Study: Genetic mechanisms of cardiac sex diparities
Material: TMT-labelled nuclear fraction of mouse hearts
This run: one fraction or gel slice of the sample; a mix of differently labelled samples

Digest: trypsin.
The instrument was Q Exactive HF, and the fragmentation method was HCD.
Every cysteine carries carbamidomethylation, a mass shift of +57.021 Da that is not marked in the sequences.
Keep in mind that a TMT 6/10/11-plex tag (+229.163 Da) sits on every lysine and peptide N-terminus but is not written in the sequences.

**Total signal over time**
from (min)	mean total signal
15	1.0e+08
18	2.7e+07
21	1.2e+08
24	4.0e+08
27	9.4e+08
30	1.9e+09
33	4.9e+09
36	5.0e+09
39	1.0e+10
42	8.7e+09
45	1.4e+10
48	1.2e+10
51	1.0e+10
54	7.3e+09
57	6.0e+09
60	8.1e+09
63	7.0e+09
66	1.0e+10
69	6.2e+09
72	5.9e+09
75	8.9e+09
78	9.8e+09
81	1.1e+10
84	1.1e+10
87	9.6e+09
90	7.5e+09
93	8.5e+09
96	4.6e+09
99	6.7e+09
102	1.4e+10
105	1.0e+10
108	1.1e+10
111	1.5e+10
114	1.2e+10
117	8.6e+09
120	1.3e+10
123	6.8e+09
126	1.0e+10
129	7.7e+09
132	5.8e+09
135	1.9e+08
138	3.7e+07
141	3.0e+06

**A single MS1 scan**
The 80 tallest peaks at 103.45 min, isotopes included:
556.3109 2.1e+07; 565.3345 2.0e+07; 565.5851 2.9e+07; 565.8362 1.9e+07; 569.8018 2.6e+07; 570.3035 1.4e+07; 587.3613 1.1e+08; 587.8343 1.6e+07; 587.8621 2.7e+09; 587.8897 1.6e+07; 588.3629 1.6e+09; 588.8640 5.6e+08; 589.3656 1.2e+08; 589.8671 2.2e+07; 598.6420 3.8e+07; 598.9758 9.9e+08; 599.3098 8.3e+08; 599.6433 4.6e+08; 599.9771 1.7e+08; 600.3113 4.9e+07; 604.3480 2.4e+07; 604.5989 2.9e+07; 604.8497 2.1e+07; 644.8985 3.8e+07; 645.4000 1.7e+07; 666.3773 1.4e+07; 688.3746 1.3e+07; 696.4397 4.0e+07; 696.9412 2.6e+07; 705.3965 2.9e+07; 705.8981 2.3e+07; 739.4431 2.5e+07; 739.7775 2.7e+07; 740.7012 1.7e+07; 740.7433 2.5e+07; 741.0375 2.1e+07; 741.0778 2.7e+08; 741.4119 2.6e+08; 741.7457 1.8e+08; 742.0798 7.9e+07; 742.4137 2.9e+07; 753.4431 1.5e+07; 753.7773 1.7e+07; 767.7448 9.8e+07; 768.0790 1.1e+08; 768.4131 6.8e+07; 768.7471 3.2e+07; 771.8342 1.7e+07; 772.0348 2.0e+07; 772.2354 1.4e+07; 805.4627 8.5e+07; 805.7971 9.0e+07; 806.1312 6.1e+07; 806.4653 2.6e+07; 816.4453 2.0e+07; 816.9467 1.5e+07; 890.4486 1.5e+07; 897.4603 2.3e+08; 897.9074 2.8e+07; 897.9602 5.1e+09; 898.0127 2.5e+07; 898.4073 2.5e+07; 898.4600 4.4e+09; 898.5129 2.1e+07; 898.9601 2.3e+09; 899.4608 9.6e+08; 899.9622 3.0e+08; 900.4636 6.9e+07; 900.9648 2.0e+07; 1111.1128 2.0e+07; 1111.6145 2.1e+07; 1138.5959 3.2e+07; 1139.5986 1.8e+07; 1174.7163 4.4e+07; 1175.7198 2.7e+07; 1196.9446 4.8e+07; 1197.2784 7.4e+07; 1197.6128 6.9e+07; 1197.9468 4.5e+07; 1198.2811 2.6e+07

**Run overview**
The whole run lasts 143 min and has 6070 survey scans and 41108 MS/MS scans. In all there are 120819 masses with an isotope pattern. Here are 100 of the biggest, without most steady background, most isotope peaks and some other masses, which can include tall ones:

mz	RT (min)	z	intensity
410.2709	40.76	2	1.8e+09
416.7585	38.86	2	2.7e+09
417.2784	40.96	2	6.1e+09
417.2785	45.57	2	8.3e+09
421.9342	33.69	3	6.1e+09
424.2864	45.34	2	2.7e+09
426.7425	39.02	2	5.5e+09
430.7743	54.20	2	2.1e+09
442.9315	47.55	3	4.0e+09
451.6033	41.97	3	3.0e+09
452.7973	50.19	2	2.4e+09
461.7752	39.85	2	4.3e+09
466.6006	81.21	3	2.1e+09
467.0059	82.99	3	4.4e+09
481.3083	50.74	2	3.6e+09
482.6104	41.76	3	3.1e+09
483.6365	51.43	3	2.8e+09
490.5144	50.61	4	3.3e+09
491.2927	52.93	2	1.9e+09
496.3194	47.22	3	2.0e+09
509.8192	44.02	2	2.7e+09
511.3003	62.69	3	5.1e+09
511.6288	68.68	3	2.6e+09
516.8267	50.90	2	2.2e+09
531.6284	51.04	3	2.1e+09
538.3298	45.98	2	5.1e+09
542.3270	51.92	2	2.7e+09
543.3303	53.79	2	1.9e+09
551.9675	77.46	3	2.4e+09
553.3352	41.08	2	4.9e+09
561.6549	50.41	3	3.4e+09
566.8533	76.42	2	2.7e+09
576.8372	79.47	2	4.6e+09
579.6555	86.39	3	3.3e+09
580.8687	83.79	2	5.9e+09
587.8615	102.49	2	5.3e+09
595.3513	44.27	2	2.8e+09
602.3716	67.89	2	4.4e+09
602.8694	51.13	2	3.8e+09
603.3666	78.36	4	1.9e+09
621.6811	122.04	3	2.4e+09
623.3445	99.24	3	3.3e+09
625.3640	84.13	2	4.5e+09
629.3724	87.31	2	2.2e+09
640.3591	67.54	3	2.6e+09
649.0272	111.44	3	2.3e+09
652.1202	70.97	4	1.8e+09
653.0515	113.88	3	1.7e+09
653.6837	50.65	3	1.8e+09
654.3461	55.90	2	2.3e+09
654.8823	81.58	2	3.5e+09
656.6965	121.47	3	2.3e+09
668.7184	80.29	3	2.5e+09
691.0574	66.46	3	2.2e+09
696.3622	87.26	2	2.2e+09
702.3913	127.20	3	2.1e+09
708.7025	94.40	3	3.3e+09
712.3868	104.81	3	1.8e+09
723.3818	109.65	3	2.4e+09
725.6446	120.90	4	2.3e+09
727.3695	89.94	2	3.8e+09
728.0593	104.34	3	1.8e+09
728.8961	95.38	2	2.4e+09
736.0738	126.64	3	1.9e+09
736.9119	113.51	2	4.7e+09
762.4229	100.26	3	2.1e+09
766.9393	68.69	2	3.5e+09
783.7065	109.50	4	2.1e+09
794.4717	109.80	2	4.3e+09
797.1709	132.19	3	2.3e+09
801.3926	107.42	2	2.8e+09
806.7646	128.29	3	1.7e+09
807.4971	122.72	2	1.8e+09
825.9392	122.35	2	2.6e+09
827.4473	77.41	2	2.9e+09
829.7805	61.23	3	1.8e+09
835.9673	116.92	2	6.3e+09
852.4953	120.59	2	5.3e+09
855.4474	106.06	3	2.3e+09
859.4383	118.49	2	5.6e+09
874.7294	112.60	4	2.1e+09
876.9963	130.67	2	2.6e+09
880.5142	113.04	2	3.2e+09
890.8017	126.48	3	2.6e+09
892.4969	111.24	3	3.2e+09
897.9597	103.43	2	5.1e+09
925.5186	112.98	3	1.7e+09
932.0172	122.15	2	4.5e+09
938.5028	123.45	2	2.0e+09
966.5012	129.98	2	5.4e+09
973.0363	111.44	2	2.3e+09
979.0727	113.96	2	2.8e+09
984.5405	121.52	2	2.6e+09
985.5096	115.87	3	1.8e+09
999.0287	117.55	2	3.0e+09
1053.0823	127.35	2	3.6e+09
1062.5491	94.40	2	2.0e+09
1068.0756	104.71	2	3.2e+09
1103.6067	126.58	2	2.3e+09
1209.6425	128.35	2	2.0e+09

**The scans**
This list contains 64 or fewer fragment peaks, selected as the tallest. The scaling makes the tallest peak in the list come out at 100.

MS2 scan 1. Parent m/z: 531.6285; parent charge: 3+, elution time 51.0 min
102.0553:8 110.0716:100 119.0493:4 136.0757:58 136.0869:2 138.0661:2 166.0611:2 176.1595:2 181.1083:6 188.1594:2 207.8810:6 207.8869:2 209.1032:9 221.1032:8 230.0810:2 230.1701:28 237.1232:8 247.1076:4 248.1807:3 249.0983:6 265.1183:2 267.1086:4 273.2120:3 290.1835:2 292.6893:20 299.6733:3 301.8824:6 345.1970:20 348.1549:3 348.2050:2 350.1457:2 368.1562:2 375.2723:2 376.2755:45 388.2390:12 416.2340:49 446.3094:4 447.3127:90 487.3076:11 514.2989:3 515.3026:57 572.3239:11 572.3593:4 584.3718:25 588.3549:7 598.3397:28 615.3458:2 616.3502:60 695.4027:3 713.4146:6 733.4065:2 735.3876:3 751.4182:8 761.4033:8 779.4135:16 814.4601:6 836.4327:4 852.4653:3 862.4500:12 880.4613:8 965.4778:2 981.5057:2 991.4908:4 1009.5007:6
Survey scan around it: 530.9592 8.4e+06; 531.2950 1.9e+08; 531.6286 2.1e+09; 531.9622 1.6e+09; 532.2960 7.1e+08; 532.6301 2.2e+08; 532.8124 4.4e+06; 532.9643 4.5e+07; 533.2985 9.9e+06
Fragment ions: 376.2755 is y1; 447.3127 is y2; 584.3718 is y3; 292.6893 is y3^2+; 713.4146 is y4; 814.4601 is y5; 345.1970 is b1; 416.2340 is b2; 515.3026 is b3; 616.3502 is b4; 779.4135 is b5; 880.4613 is b6; 1009.5007 is b7; 695.4027 is y4-18; 348.2050 is y4-18^2+; 598.3397 is b4-18; 761.4033 is b5-18; 862.4500 is b6-18; 991.4908 is b7-18; 388.2390 is a2; 487.3076 is a3; 588.3549 is a4; 751.4182 is a5; 852.4653 is a6; 981.5057 is a7; 181.1083 is int(HA-28); 209.1032 is int(HA); 237.1232 is int(TY-28); 247.1076 is int(TY-18); 249.0983 is int(EH-18); 265.1183 is int(TY); 267.1086 is int(EH); 350.1457 is int(TEH-18); 368.1562 is int(TEH); 102.0553 is imm. E; 110.0716 is imm. H; 136.0757 is imm. Y; 230.1701 is whole tag
First choice: DAVTYTEHAK 0.99

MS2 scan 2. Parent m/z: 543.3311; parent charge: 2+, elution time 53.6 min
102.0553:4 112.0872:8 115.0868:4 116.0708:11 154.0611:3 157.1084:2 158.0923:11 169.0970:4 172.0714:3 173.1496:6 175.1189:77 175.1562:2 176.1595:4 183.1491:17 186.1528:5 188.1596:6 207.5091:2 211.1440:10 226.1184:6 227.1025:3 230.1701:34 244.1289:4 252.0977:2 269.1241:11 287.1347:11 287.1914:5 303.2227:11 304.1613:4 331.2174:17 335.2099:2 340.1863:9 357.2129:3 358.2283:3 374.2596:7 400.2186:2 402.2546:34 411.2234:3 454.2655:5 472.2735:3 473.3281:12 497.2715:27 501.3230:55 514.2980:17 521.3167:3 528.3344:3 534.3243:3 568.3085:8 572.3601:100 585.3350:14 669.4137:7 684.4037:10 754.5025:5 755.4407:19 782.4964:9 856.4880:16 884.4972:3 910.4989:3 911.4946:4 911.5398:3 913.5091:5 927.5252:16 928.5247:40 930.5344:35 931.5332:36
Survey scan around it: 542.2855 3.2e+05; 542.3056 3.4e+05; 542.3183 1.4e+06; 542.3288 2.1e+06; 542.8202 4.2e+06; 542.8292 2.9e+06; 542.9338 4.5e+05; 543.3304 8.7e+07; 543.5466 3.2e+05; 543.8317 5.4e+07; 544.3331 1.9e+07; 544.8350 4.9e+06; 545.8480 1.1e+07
Fragment ions: 175.1189 is y1; 304.1613 is y2; 514.2980 is y4; 585.3350 is y5; 684.4037 is y6; 755.4407 is y7; 331.2174 is b1; 402.2546 is b2; 501.3230 is b3; 572.3601 is b4; 669.4137 is b5; 782.4964 is b6; 911.5398 is b7; 157.1084 is y1-18; 158.0923 is y1-17; 287.1347 is y2-17; 400.2186 is y3-17; 497.2715 is y4-17; 568.3085 is y5-17; 303.2227 is a1; 374.2596 is a2; 473.3281 is a3; 754.5025 is a6; 534.3243 is parent-18^2+; 169.0970 is int(AP); 183.1491 is int(PI-28); 211.1440 is int(PI); 340.1863 is int(PIE); 411.2234 is int(APIE); 102.0553 is imm. E; 112.0872 is imm. R-17; 230.1701 is whole tag
First choice: TAVAPIER 0.99

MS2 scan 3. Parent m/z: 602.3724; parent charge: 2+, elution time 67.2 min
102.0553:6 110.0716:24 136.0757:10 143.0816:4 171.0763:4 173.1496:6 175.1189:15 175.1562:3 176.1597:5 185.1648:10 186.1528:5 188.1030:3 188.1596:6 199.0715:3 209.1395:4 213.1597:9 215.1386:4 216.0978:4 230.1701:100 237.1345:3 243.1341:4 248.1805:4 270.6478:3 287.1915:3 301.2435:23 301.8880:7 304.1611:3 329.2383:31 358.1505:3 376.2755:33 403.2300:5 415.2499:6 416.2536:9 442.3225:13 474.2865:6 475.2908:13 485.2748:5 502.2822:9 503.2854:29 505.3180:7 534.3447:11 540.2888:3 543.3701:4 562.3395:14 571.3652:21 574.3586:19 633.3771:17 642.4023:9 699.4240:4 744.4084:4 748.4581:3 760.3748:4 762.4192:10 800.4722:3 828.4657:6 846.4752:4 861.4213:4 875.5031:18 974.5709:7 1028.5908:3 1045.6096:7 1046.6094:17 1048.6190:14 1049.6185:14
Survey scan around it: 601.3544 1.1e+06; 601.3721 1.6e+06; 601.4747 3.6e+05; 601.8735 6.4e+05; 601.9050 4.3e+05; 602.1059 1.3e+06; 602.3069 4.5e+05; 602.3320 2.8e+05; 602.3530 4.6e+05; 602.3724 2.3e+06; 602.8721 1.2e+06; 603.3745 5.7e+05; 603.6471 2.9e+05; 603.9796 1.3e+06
Fragment ions: 376.2755 is y1; 505.3180 is y2; 562.3395 is y3; 633.3771 is y4; 762.4192 is y5; 875.5031 is y6; 329.2383 is b1; 442.3225 is b2; 571.3652 is b3; 642.4023 is b4; 699.4240 is b5; 828.4657 is b6; 744.4084 is y5-18; 301.2435 is a1; 543.3701 is a3; 800.4722 is a6; 102.0553 is imm. E; 230.1701 is whole tag
First choice: VLEAGEK 0.99

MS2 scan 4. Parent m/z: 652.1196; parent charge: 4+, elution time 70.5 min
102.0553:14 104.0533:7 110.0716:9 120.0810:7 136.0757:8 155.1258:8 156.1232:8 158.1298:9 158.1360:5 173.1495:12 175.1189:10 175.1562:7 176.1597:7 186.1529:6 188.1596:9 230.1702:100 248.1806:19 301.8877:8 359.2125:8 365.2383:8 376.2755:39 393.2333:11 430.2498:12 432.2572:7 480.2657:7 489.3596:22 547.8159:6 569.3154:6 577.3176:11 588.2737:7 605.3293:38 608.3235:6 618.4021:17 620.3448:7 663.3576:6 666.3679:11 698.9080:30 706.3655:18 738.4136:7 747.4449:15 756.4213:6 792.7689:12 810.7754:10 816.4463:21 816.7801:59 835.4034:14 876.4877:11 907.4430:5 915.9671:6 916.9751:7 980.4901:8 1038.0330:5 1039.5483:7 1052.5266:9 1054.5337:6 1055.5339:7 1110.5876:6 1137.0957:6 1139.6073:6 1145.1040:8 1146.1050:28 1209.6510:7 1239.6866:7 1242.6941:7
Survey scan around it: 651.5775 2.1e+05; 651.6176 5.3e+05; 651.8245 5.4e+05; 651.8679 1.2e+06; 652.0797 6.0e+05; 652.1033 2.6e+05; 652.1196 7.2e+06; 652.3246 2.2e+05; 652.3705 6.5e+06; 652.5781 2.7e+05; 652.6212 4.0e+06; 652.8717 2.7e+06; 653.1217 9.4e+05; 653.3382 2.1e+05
Fragment ions: 376.2755 is y1; 489.3596 is y2; 618.4021 is y3; 747.4449 is y4; 876.4877 is y5; 1039.5483 is y6; 698.9080 is y7^2+; 756.4213 is y8^2+; 738.4136 is y12^3+; 393.2333 is b1; 480.2657 is b2; 608.3235 is b3; 547.8159 is b5^2+; 1209.6510 is b6; 605.3293 is b6^2+; 620.3448 is b9^3+; 663.3576 is b10^3+; 706.3655 is b11^3+; 365.2383 is a1; 102.0553 is imm. E; 136.0757 is imm. Y; 230.1702 is whole tag
First choice: YSQKEDKYEEEIK 0.99

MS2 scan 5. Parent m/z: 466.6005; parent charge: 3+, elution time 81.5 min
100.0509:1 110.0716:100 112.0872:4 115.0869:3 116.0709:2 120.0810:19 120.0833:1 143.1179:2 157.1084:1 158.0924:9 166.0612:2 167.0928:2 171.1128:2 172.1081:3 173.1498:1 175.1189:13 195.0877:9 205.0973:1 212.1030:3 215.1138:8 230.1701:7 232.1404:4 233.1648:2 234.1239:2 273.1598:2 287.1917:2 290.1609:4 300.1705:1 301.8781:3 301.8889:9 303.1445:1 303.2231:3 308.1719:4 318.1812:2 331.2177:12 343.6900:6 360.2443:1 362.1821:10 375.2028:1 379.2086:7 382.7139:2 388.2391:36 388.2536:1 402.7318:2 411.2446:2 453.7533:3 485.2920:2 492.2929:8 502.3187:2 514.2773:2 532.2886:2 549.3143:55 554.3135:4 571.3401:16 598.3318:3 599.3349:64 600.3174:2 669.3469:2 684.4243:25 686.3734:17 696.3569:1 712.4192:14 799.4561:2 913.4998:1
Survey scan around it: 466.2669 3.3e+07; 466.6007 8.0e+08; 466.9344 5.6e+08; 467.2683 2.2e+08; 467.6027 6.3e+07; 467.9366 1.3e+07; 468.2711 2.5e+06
Fragment ions: 175.1189 is y1; 232.1404 is y2; 379.2086 is y3; 492.2929 is y4; 549.3143 is y5; 686.3734 is y6; 343.6900 is y6^2+; 799.4561 is y7; 913.4998 is y8; 331.2177 is b1; 388.2391 is b2; 485.2920 is b3; 599.3349 is b4; 712.4192 is b5; 453.7533 is b7^2+; 157.1084 is y1-18; 158.0924 is y1-17; 215.1138 is y2-17; 362.1821 is y3-17; 532.2886 is y5-17; 669.3469 is y6-17; 303.2231 is a1; 360.2443 is a2; 571.3401 is a4; 684.4243 is a5; 143.1179 is int(GL-28); 167.0928 is int(HG-28); 171.1128 is int(GL); 195.0877 is int(HG); 205.0973 is int(FG); 212.1030 is int(PN); 308.1719 is int(LHG); 318.1812 is int(GLF); 375.2028 is int(GLFG); 110.0716 is imm. H; 112.0872 is imm. R-17; 120.0810 is imm. F; 230.1701 is whole tag
First choice: TGPNLHGLFGR 0.99

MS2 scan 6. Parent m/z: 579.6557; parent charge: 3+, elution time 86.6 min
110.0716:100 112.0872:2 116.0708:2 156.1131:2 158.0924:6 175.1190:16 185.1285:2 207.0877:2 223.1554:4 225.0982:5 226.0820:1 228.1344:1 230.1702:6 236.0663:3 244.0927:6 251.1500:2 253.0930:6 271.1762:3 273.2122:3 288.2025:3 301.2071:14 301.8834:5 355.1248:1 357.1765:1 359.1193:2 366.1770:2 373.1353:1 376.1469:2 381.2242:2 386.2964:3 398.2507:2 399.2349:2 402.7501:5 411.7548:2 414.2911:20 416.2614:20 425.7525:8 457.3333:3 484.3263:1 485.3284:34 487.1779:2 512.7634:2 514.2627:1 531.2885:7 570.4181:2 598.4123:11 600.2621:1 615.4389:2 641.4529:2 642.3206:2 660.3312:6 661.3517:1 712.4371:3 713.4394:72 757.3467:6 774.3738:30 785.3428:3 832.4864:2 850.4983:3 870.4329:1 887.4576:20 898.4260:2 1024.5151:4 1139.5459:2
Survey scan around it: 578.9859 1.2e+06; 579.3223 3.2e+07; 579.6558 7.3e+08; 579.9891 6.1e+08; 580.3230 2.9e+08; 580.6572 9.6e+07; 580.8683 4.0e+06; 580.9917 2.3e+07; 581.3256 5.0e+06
Fragment ions: 175.1190 is y1; 288.2025 is y2; 416.2614 is y3; 531.2885 is y4; 660.3312 is y5; 774.3738 is y6; 887.4576 is y7; 1024.5151 is y8; 512.7634 is y8^2+; 1139.5459 is y9; 301.2071 is b1; 414.2911 is b2; 485.3284 is b3; 598.4123 is b4; 713.4394 is b5; 850.4983 is b6; 425.7525 is b6^2+; 661.3517 is b10^2+; 158.0924 is y1-17; 271.1762 is y2-17; 398.2507 is y3-18; 399.2349 is y3-17; 514.2627 is y4-17; 642.3206 is y5-18; 757.3467 is y6-17; 870.4329 is y7-17; 832.4864 is b6-18; 273.2122 is a1; 386.2964 is a2; 457.3333 is a3; 570.4181 is a4; 185.1285 is int(LA); 223.1554 is int(HL-28); 225.0982 is int(DH-28); 226.0820 is int(NE-18); 228.1344 is int(LN); 244.0927 is int(NE); 251.1500 is int(HL); 253.0930 is int(DH); 355.1248 is int(EDQ-18); 357.1765 is int(LNE); 359.1193 is int(NED); 366.1770 is int(IDH); 373.1353 is int(EDQ); 487.1779 is int(NEDQ); 110.0716 is imm. H; 112.0872 is imm. R-17; 230.1702 is whole tag
First choice: ALAIDHLNEDQLR 0.99

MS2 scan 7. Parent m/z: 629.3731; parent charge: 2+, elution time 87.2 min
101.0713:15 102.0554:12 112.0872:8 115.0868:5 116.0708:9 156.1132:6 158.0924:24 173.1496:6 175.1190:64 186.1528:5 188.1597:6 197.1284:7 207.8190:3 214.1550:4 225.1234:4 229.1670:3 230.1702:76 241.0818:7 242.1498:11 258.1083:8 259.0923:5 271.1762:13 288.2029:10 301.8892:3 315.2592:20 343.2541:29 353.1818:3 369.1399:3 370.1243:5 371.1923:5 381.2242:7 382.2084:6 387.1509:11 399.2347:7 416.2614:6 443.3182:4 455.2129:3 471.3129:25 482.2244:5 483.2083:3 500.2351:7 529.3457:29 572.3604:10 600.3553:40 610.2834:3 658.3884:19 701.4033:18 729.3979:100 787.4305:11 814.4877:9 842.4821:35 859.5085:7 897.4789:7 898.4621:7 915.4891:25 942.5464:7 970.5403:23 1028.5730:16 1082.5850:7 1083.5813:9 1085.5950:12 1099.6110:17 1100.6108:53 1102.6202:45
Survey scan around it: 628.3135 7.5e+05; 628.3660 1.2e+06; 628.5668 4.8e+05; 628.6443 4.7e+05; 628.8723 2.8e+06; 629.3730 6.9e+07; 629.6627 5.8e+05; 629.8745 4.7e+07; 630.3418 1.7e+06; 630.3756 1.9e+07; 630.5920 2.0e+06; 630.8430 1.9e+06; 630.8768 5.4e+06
Fragment ions: 175.1190 is y1; 288.2029 is y2; 416.2614 is y3; 529.3457 is y4; 658.3884 is y5; 787.4305 is y6; 915.4891 is y7; 343.2541 is b1; 471.3129 is b2; 600.3553 is b3; 729.3979 is b4; 842.4821 is b5; 970.5403 is b6; 158.0924 is y1-17; 271.1762 is y2-17; 399.2347 is y3-17; 897.4789 is y7-18; 898.4621 is y7-17; 315.2592 is a1; 443.3182 is a2; 572.3604 is a3; 701.4033 is a4; 814.4877 is a5; 942.5464 is a6; 214.1550 is int(IQ-28); 241.0818 is int(EE-18); 242.1498 is int(IQ); 258.1083 is int(QE); 259.0923 is int(EE); 353.1818 is int(EIQ-18); 369.1399 is int(QEE-18); 371.1923 is int(EIQ); 387.1509 is int(QEE); 500.2351 is int(QEEI); 101.0713 is imm. Q; 102.0554 is imm. E; 112.0872 is imm. R-17; 230.1702 is whole tag
First choice: LQEEIQLR 0.99

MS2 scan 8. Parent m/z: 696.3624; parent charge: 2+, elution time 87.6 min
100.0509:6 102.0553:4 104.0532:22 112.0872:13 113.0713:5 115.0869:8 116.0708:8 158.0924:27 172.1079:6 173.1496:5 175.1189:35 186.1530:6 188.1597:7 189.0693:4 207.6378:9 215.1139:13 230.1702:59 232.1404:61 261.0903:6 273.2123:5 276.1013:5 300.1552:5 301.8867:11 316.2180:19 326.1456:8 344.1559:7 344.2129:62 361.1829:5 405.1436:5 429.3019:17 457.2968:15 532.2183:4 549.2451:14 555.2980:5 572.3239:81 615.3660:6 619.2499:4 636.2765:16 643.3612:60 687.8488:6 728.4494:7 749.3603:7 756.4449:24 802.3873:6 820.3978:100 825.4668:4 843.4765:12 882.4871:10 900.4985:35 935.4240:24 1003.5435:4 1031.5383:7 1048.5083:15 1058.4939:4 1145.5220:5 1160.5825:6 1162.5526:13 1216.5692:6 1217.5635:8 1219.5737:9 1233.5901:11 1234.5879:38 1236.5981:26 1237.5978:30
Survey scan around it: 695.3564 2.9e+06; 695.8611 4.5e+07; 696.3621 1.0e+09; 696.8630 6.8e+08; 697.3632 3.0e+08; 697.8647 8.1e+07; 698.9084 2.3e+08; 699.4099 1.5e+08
Fragment ions: 175.1189 is y1; 232.1404 is y2; 361.1829 is y3; 549.2451 is y5; 636.2765 is y6; 749.3603 is y7; 820.3978 is y8; 935.4240 is y9; 1048.5083 is y10; 344.2129 is b1; 457.2968 is b2; 572.3239 is b3; 643.3612 is b4; 756.4449 is b5; 843.4765 is b6; 900.4985 is b7; 1031.5383 is b8; 1160.5825 is b9; 158.0924 is y1-17; 215.1139 is y2-17; 344.1559 is y3-17; 532.2183 is y5-17; 619.2499 is y6-17; 802.3873 is y8-18; 555.2980 is b3-17; 825.4668 is b6-18; 882.4871 is b7-18; 316.2180 is a1; 429.3019 is a2; 615.3660 is a4; 728.4494 is a5; 1003.5435 is a8; 687.8488 is parent-17^2+; 189.0693 is int(GM); 261.0903 is int(ME); 276.1013 is int(SGM); 300.1552 is int(IDA); 405.1436 is int(SGME); 102.0553 is imm. E; 104.0532 is imm. M; 112.0872 is imm. R-17; 230.1702 is whole tag
First choice: NIDALSGMEGR 0.99

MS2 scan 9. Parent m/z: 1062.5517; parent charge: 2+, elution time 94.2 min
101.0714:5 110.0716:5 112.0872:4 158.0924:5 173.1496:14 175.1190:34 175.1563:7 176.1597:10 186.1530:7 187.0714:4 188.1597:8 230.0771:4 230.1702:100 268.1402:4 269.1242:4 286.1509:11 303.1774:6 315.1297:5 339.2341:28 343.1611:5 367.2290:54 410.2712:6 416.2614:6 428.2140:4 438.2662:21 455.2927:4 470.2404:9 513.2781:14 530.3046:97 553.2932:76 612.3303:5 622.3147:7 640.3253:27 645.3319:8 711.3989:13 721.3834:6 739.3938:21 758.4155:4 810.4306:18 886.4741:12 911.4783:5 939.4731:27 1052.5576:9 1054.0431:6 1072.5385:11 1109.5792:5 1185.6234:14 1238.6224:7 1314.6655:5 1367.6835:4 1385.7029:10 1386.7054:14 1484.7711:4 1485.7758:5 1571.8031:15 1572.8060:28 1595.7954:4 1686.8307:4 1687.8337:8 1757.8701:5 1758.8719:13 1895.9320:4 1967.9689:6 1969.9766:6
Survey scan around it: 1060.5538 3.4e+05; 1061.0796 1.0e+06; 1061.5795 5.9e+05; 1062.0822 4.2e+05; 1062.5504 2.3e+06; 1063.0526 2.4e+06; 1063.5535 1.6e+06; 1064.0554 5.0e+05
Fragment ions: 175.1190 is y1; 303.1774 is y2; 416.2614 is y3; 530.3046 is y4; 645.3319 is y5; 758.4155 is y6; 886.4741 is y7; 1072.5385 is y9; 1185.6234 is y10; 1314.6655 is y11; 1385.7029 is y12; 1484.7711 is y13; 1571.8031 is y14; 1686.8307 is y15; 1757.8701 is y16; 367.2290 is b1; 438.2662 is b2; 553.2932 is b3; 640.3253 is b4; 739.3938 is b5; 810.4306 is b6; 939.4731 is b7; 1052.5576 is b8; 1109.5792 is b9; 1238.6224 is b10; 158.0924 is y1-17; 286.1509 is y2-17; 513.2781 is y4-17; 1367.6835 is y12-18; 622.3147 is b4-18; 721.3834 is b5-18; 339.2341 is a1; 410.2712 is a2; 612.3303 is a4; 711.3989 is a5; 911.4783 is a7; 1054.0431 is parent-17^2+; 187.0714 is int(AD); 230.0771 is int(DN); 315.1297 is int(GEQ); 343.1611 is int(IDN); 428.2140 is int(LGEQ); 101.0714 is imm. Q; 110.0716 is imm. H; 112.0872 is imm. R-17; 230.1702 is whole tag; 1386.7054 is y12 iso1; 1485.7758 is y13 iso1; 1572.8060 is y14 iso1; 1687.8337 is y15 iso1
First choice: HADSVAELGEQIDNLQR 0.99

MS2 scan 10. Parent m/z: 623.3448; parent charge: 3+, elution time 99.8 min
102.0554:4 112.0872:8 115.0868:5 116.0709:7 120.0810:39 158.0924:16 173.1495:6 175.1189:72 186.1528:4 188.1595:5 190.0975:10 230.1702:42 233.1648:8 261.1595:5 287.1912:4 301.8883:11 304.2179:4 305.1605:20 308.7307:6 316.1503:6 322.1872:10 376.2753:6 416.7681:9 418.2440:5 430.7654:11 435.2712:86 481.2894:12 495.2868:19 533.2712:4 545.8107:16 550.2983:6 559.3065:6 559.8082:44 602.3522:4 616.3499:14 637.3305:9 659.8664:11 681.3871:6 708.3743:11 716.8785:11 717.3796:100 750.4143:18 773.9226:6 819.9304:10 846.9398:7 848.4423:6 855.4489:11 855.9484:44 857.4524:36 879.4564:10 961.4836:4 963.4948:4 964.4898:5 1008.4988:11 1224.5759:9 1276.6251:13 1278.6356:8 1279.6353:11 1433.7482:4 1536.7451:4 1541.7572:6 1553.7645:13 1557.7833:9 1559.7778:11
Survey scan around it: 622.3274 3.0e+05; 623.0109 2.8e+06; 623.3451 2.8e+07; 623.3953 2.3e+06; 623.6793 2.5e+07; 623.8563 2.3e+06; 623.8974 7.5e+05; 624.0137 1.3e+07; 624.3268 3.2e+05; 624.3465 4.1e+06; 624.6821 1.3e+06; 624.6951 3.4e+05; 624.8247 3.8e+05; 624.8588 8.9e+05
Fragment ions: 175.1189 is y1; 322.1872 is y2; 435.2712 is y3; 550.2983 is y4; 637.3305 is y5; 750.4143 is y6; 879.4564 is y7; 1008.4988 is y8; 1224.5759 is y10; 287.1912 is b1; 430.7654 is b4^2+; 495.2868 is b5^2+; 559.8082 is b6^2+; 616.3499 is b7^2+; 659.8664 is b8^2+; 1433.7482 is b9; 717.3796 is b9^2+; 773.9226 is b10^2+; 158.0924 is y1-17; 305.1605 is y2-17; 418.2440 is y3-17; 533.2712 is y4-17; 708.3743 is b9-18^2+; 233.1648 is int(LF-28); 261.1595 is int(LF); 316.1503 is int(LSD); 102.0554 is imm. E; 112.0872 is imm. R-17; 120.0810 is imm. F; 230.1702 is whole tag
First choice: GKSEEELSDLFR 0.99

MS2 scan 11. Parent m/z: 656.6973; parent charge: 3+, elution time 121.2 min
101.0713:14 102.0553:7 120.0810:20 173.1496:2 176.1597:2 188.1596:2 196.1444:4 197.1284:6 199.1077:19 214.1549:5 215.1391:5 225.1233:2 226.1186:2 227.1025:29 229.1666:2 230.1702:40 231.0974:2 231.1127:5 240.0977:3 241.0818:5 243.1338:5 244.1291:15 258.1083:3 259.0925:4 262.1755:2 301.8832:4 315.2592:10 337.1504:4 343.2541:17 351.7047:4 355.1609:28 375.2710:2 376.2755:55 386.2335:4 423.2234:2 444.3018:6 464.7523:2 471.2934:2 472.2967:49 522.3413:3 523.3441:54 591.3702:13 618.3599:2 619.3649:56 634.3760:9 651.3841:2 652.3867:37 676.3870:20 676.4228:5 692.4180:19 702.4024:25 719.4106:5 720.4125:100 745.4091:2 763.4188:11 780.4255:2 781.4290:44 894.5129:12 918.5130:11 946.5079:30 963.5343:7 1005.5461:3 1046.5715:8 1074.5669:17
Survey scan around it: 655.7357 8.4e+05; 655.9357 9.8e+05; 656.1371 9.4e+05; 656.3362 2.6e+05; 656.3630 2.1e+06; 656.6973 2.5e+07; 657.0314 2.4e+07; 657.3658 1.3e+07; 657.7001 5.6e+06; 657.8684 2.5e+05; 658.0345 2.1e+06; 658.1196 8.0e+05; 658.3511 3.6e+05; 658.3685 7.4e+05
Fragment ions: 376.2755 is y1; 523.3441 is y2; 262.1755 is y2^2+; 652.3867 is y3; 781.4290 is y4; 894.5129 is y5; 343.2541 is b1; 472.2967 is b2; 619.3649 is b3; 720.4125 is b4; 946.5079 is b6; 1074.5669 is b7; 634.3760 is y3-18; 763.4188 is y4-18; 1005.5461 is y6-17; 702.4024 is b4-18; 315.2592 is a1; 444.3018 is a2; 591.3702 is a3; 692.4180 is a4; 918.5130 is a6; 1046.5715 is a7; 199.1077 is int(TP); 215.1391 is int(IE-28); 225.1233 is int(IE-18); 227.1025 is int(PE); 231.0974 is int(EE-28); 240.0977 is int(EQ-18); 241.0818 is int(EE-18); 243.1338 is int(IE); 258.1083 is int(EQ); 259.0925 is int(EE); 337.1504 is int(PEQ-18); 355.1609 is int(PEQ); 101.0713 is imm. Q; 102.0553 is imm. E; 120.0810 is imm. F; 230.1702 is whole tag
First choice: IEFTPEQIEEFK 0.99

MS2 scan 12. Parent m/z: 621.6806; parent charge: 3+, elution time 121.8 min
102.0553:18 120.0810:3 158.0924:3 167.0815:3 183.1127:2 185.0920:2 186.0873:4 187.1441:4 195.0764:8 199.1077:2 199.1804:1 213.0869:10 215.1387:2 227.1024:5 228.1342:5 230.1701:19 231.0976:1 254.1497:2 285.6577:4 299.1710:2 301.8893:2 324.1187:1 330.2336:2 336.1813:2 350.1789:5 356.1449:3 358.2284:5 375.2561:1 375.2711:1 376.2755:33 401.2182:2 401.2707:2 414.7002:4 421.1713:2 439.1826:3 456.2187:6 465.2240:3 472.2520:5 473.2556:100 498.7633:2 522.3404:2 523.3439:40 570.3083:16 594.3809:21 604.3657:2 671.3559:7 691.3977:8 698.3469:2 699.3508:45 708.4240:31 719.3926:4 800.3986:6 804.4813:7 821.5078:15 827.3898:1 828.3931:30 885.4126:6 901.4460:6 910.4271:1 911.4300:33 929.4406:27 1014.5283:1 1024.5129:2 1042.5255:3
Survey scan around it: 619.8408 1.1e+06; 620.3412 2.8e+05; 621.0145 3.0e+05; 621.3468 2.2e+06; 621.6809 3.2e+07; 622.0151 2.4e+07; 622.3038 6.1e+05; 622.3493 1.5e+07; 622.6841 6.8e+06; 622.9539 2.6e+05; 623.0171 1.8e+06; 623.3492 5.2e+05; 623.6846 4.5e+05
Fragment ions: 376.2755 is y1; 523.3439 is y2; 594.3809 is y3; 708.4240 is y4; 821.5078 is y5; 358.2284 is b2; 473.2556 is b3; 570.3083 is b4; 699.3508 is b5; 828.3931 is b6; 929.4406 is b7; 1042.5255 is b8; 691.3977 is y4-17; 804.4813 is y5-17; 911.4300 is b7-18; 1024.5129 is b8-18; 330.2336 is a2; 671.3559 is a5; 800.3986 is a6; 901.4460 is a7; 1014.5283 is a8; 158.0924 is int(NA-28); 185.0920 is int(DP-28); 186.0873 is int(NA); 187.1441 is int(TI-28); 199.1077 is int(PE-28); 213.0869 is int(DP); 215.1387 is int(TI); 227.1024 is int(PE); 228.1342 is int(LN); 231.0976 is int(ET); 299.1710 is int(LNA); 356.1449 is int(PEE); 102.0553 is imm. E; 120.0810 is imm. F; 230.1701 is whole tag
First choice: GADPEETILNAFK 0.99

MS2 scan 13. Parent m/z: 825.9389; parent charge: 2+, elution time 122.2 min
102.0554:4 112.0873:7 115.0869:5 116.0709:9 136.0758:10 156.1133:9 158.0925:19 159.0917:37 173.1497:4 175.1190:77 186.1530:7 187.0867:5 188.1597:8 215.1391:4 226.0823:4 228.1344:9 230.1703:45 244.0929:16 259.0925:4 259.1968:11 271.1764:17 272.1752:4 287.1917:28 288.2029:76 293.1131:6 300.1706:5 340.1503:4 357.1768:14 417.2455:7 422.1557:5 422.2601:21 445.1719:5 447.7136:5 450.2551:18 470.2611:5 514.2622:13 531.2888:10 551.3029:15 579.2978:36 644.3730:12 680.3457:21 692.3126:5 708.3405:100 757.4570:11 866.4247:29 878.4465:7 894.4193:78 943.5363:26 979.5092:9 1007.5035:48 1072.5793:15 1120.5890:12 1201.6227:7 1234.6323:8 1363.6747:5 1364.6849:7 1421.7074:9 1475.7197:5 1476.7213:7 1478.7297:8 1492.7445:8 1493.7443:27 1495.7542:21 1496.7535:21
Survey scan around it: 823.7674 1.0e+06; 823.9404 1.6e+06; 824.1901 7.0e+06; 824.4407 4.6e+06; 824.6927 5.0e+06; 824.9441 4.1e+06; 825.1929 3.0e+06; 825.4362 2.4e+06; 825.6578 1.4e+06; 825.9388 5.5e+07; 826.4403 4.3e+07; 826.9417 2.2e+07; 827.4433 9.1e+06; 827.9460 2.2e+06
Fragment ions: 175.1190 is y1; 288.2029 is y2; 417.2455 is y3; 531.2888 is y4; 644.3730 is y5; 757.4570 is y6; 943.5363 is y7; 1072.5793 is y8; 1201.6227 is y9; 1364.6849 is y10; 287.1917 is b1; 450.2551 is b2; 579.2978 is b3; 708.3405 is b4; 894.4193 is b5; 1007.5035 is b6; 1120.5890 is b7; 1234.6323 is b8; 1363.6747 is b9; 158.0925 is y1-17; 271.1764 is y2-17; 514.2622 is y4-17; 259.1968 is a1; 422.2601 is a2; 551.3029 is a3; 680.3457 is a4; 866.4247 is a5; 979.5092 is a6; 226.0823 is int(NE-18); 228.1344 is int(LN); 244.0929 is int(NE); 259.0925 is int(EE); 272.1752 is int(WL-28); 293.1131 is int(YE); 300.1706 is int(WL); 357.1768 is int(LNE); 422.1557 is int(YEE); 445.1719 is int(EEW); 470.2611 is int(LLNE); 102.0554 is imm. E; 112.0873 is imm. R-17; 136.0758 is imm. Y; 159.0917 is imm. W; 230.1703 is whole tag
First choice: GYEEWLLNEIR 0.99

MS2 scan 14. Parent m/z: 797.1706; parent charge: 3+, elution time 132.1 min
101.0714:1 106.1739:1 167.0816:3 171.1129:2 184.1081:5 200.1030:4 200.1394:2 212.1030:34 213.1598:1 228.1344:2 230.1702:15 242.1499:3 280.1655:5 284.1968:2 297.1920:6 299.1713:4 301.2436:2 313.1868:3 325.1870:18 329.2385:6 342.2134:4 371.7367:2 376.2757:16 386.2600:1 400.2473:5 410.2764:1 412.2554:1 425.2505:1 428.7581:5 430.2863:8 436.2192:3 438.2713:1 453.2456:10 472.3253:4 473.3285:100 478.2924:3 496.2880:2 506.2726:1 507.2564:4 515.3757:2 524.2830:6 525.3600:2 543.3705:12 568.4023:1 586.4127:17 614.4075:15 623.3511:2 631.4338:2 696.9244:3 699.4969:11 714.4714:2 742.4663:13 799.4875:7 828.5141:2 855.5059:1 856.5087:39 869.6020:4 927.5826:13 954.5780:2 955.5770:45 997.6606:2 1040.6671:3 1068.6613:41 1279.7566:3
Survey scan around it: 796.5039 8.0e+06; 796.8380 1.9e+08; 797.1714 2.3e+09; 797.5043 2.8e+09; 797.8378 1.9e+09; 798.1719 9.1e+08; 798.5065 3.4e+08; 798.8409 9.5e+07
Fragment ions: 376.2757 is y1; 473.3285 is y2; 586.4127 is y3; 699.4969 is y4; 869.6020 is y6; 997.6606 is y7; 329.2385 is b1; 430.2863 is b2; 543.3705 is b3; 614.4075 is b4; 742.4663 is b5; 799.4875 is b6; 856.5087 is b7; 955.5770 is b8; 1068.6613 is b9; 1279.7566 is b11; 568.4023 is y3-18; 525.3600 is b3-18; 301.2436 is a1; 515.3757 is a3; 714.4714 is a5; 828.5141 is a7; 927.5826 is a8; 1040.6671 is a9; 171.1129 is int(AV); 184.1081 is int(PN-28); 200.1030 is int(AQ); 200.1394 is int(NI-28); 212.1030 is int(PN); 213.1598 is int(VL); 228.1344 is int(NI); 242.1499 is int(IQ); 284.1968 is int(AVL); 299.1713 is int(QAV); 313.1868 is int(IAQ); 325.1870 is int(LPN); 412.2554 is int(IQAV); 438.2713 is int(LPNI); 453.2456 is int(PNIQ); 524.2830 is int(PNIQA); 623.3511 is int(PNIQAV); 101.0714 is imm. Q; 230.1702 is whole tag
First choice: VTIAQGGVLPNIQAVLLPK 0.99

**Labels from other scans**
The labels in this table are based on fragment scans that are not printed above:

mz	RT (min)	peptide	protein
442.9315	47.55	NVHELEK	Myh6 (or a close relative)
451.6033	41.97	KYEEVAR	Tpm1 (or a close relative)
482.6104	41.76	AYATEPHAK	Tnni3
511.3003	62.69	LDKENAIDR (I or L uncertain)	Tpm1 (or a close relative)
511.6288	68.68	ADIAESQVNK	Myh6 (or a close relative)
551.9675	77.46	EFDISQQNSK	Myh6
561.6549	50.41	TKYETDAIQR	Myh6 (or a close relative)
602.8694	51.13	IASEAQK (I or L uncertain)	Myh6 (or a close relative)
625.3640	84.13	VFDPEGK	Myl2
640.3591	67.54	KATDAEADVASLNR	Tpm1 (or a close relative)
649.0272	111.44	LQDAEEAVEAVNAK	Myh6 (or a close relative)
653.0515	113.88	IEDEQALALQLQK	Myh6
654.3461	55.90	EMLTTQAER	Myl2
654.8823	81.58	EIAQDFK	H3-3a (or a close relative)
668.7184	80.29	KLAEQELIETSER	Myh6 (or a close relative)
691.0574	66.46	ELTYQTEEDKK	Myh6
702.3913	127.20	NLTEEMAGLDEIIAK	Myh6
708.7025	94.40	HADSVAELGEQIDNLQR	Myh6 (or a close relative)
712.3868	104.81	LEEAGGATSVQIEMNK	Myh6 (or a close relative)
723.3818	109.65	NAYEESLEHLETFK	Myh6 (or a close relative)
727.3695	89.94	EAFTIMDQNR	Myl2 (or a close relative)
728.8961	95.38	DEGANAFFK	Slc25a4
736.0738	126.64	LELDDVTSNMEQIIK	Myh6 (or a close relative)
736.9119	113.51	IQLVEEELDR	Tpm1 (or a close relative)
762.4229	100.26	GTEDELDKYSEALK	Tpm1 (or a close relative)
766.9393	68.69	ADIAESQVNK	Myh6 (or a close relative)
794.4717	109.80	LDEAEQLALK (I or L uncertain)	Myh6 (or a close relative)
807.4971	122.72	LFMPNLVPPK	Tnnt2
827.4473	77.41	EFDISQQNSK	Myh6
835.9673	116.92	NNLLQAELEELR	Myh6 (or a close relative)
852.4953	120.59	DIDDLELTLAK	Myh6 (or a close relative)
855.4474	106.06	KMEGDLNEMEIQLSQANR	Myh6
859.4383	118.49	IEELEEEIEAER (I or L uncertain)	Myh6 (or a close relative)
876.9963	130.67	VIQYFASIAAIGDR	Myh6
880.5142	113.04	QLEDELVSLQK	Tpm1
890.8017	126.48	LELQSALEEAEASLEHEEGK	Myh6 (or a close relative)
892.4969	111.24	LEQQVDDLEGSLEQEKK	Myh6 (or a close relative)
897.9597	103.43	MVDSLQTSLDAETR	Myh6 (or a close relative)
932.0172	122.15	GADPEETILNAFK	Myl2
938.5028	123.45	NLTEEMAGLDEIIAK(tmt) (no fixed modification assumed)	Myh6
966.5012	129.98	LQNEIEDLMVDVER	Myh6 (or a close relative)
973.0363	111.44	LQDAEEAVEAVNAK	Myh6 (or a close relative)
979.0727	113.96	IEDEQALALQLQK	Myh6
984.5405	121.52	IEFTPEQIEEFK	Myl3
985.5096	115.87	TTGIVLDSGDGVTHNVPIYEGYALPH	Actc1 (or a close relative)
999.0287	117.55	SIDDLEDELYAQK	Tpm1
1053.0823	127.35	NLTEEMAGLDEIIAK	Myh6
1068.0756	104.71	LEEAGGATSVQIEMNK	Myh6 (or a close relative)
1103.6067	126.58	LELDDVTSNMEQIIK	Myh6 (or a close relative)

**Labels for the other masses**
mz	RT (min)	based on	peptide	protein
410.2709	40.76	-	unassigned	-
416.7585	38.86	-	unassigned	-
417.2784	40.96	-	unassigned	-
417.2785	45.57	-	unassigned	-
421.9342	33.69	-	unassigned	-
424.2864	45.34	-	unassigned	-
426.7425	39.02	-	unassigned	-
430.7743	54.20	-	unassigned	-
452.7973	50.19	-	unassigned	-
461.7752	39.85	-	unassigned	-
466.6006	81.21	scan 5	TGPNLHGLFGR	Cycs
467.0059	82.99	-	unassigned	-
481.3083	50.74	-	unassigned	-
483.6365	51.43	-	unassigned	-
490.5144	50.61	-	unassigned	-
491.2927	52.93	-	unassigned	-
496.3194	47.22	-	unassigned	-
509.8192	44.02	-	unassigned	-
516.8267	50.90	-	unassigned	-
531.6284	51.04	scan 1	DAVTYTEHAK	H4c1
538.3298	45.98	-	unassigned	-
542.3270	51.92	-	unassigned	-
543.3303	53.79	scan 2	TAVAPIER	Slc25a4 (or a close relative)
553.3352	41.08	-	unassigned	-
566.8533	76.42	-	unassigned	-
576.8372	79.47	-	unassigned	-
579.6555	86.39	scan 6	ALAIDHLNEDQLR	Tnnt2
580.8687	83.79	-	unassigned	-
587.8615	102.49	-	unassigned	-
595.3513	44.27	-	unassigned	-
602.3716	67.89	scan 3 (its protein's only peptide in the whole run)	VLEAGEK	Ablim2 (rests on one peptide)
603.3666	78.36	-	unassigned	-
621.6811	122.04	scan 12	GADPEETILNAFK	Myl2
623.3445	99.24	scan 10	GKSEEELSDLFR	Tnnc1
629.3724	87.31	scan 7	LQEEIQLR	Des
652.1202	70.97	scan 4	YSQKEDKYEEEIK	Tpm1 (or a close relative)
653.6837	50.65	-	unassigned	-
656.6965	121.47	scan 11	IEFTPEQIEEFK	Myl3
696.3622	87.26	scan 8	NIDALSGMEGR	Tnni3
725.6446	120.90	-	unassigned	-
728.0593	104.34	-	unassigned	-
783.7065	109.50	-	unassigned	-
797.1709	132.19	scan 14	VTIAQGGVLPNIQAVLLPK	H2ac4 (or a close relative)
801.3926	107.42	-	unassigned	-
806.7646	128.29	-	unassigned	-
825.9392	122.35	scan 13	GYEEWLLNEIR	Actn2 (or a close relative)
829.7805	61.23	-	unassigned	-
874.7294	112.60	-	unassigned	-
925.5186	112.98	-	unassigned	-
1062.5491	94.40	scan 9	HADSVAELGEQIDNLQR	Myh6 (or a close relative)
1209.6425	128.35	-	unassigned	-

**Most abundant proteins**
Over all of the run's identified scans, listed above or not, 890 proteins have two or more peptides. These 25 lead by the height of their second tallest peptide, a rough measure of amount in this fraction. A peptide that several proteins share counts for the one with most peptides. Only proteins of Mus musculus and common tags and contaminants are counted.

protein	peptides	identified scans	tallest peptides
Myosin-6 (Myh6, Q02566)	304	2057	6.3e+09 5.6e+09 5.4e+09
Tropomyosin alpha-1 chain (Tpm1, P58771)	48	260	5.1e+09 4.7e+09 3.2e+09
Myosin regulatory light chain 2, ventricular/cardiac muscle isoform (Myl2, P51667)	30	293	4.5e+09 4.5e+09 3.8e+09
Troponin I, cardiac muscle (Tnni3, P48787)	13	113	3.1e+09 2.2e+09 1.0e+09
ADP/ATP translocase 1 (Slc25a4, P48962)	20	63	2.4e+09 1.9e+09 7.2e+08
Actin, alpha cardiac muscle 1 (Actc1, P68033) (or a close relative)	53	204	3.0e+09 1.8e+09 1.5e+09
Troponin T, cardiac muscle (Tnnt2, P50752)	24	97	3.3e+09 1.8e+09 9.7e+08
Alpha-actinin-2 (Actn2, Q9JI91)	66	257	2.6e+09 1.6e+09 1.5e+09
Myosin light chain 3 (Myl3, P09542)	33	147	2.6e+09 1.6e+09 1.5e+09
Desmin (Des, P31001)	37	132	2.2e+09 1.4e+09 9.3e+08
Troponin C, slow skeletal and cardiac muscles (Tnnc1, P19123)	16	105	3.3e+09 1.1e+09 1.0e+09
Histone H2B type 1-C/E/G (H2bc4, Q6ZWY9) (or a close relative)	11	28	3.8e+09 1.1e+09 4.8e+08
Myosin-binding protein C, cardiac-type (Mybpc3, O70468)	76	216	9.8e+08 9.8e+08 8.3e+08
Histone H2A type 1-B (H2ac4, C0HKE1) (or a close relative)	9	47	2.3e+09 8.3e+08 2.0e+08
Creatine kinase S-type, mitochondrial (Ckmt2, Q6P8J7)	17	77	1.5e+09 8.2e+08 6.6e+08
Titin (Ttn, A2ASS6)	909	1740	8.8e+08 7.9e+08 7.7e+08
Histone H4 (H4c1, P62806)	10	27	2.1e+09 7.9e+08 1.1e+08
ATP synthase F(1) complex catalytic subunit beta, mitochondrial (Atp5f1b, P56480)	24	69	1.1e+09 7.3e+08 3.3e+08
Cytochrome c oxidase subunit 2 (Mtco2, P00405)	4	5	1.4e+09 7.0e+08 1.0e+07
MICOS complex subunit Mic60 (Immt, Q8CAQ8)	28	56	9.1e+08 6.0e+08 5.2e+08
Four and a half LIM domains protein 2 (Fhl2, O70433)	6	11	6.2e+08 6.0e+08 4.4e+07
ATP synthase F(1) complex subunit alpha, mitochondrial (Atp5f1a, Q03265)	30	87	9.9e+08 5.4e+08 5.2e+08
3-ketoacyl-CoA thiolase, mitochondrial (Acaa2, Q8BWT1)	14	25	5.3e+08 4.9e+08 8.3e+07
Trifunctional enzyme subunit beta, mitochondrial (Hadhb, Q99JY0)	16	47	4.8e+08 4.7e+08 3.6e+08
Collagen alpha-1(III) chain (Col3a1, P08121)	39	104	9.0e+08 4.5e+08 3.9e+08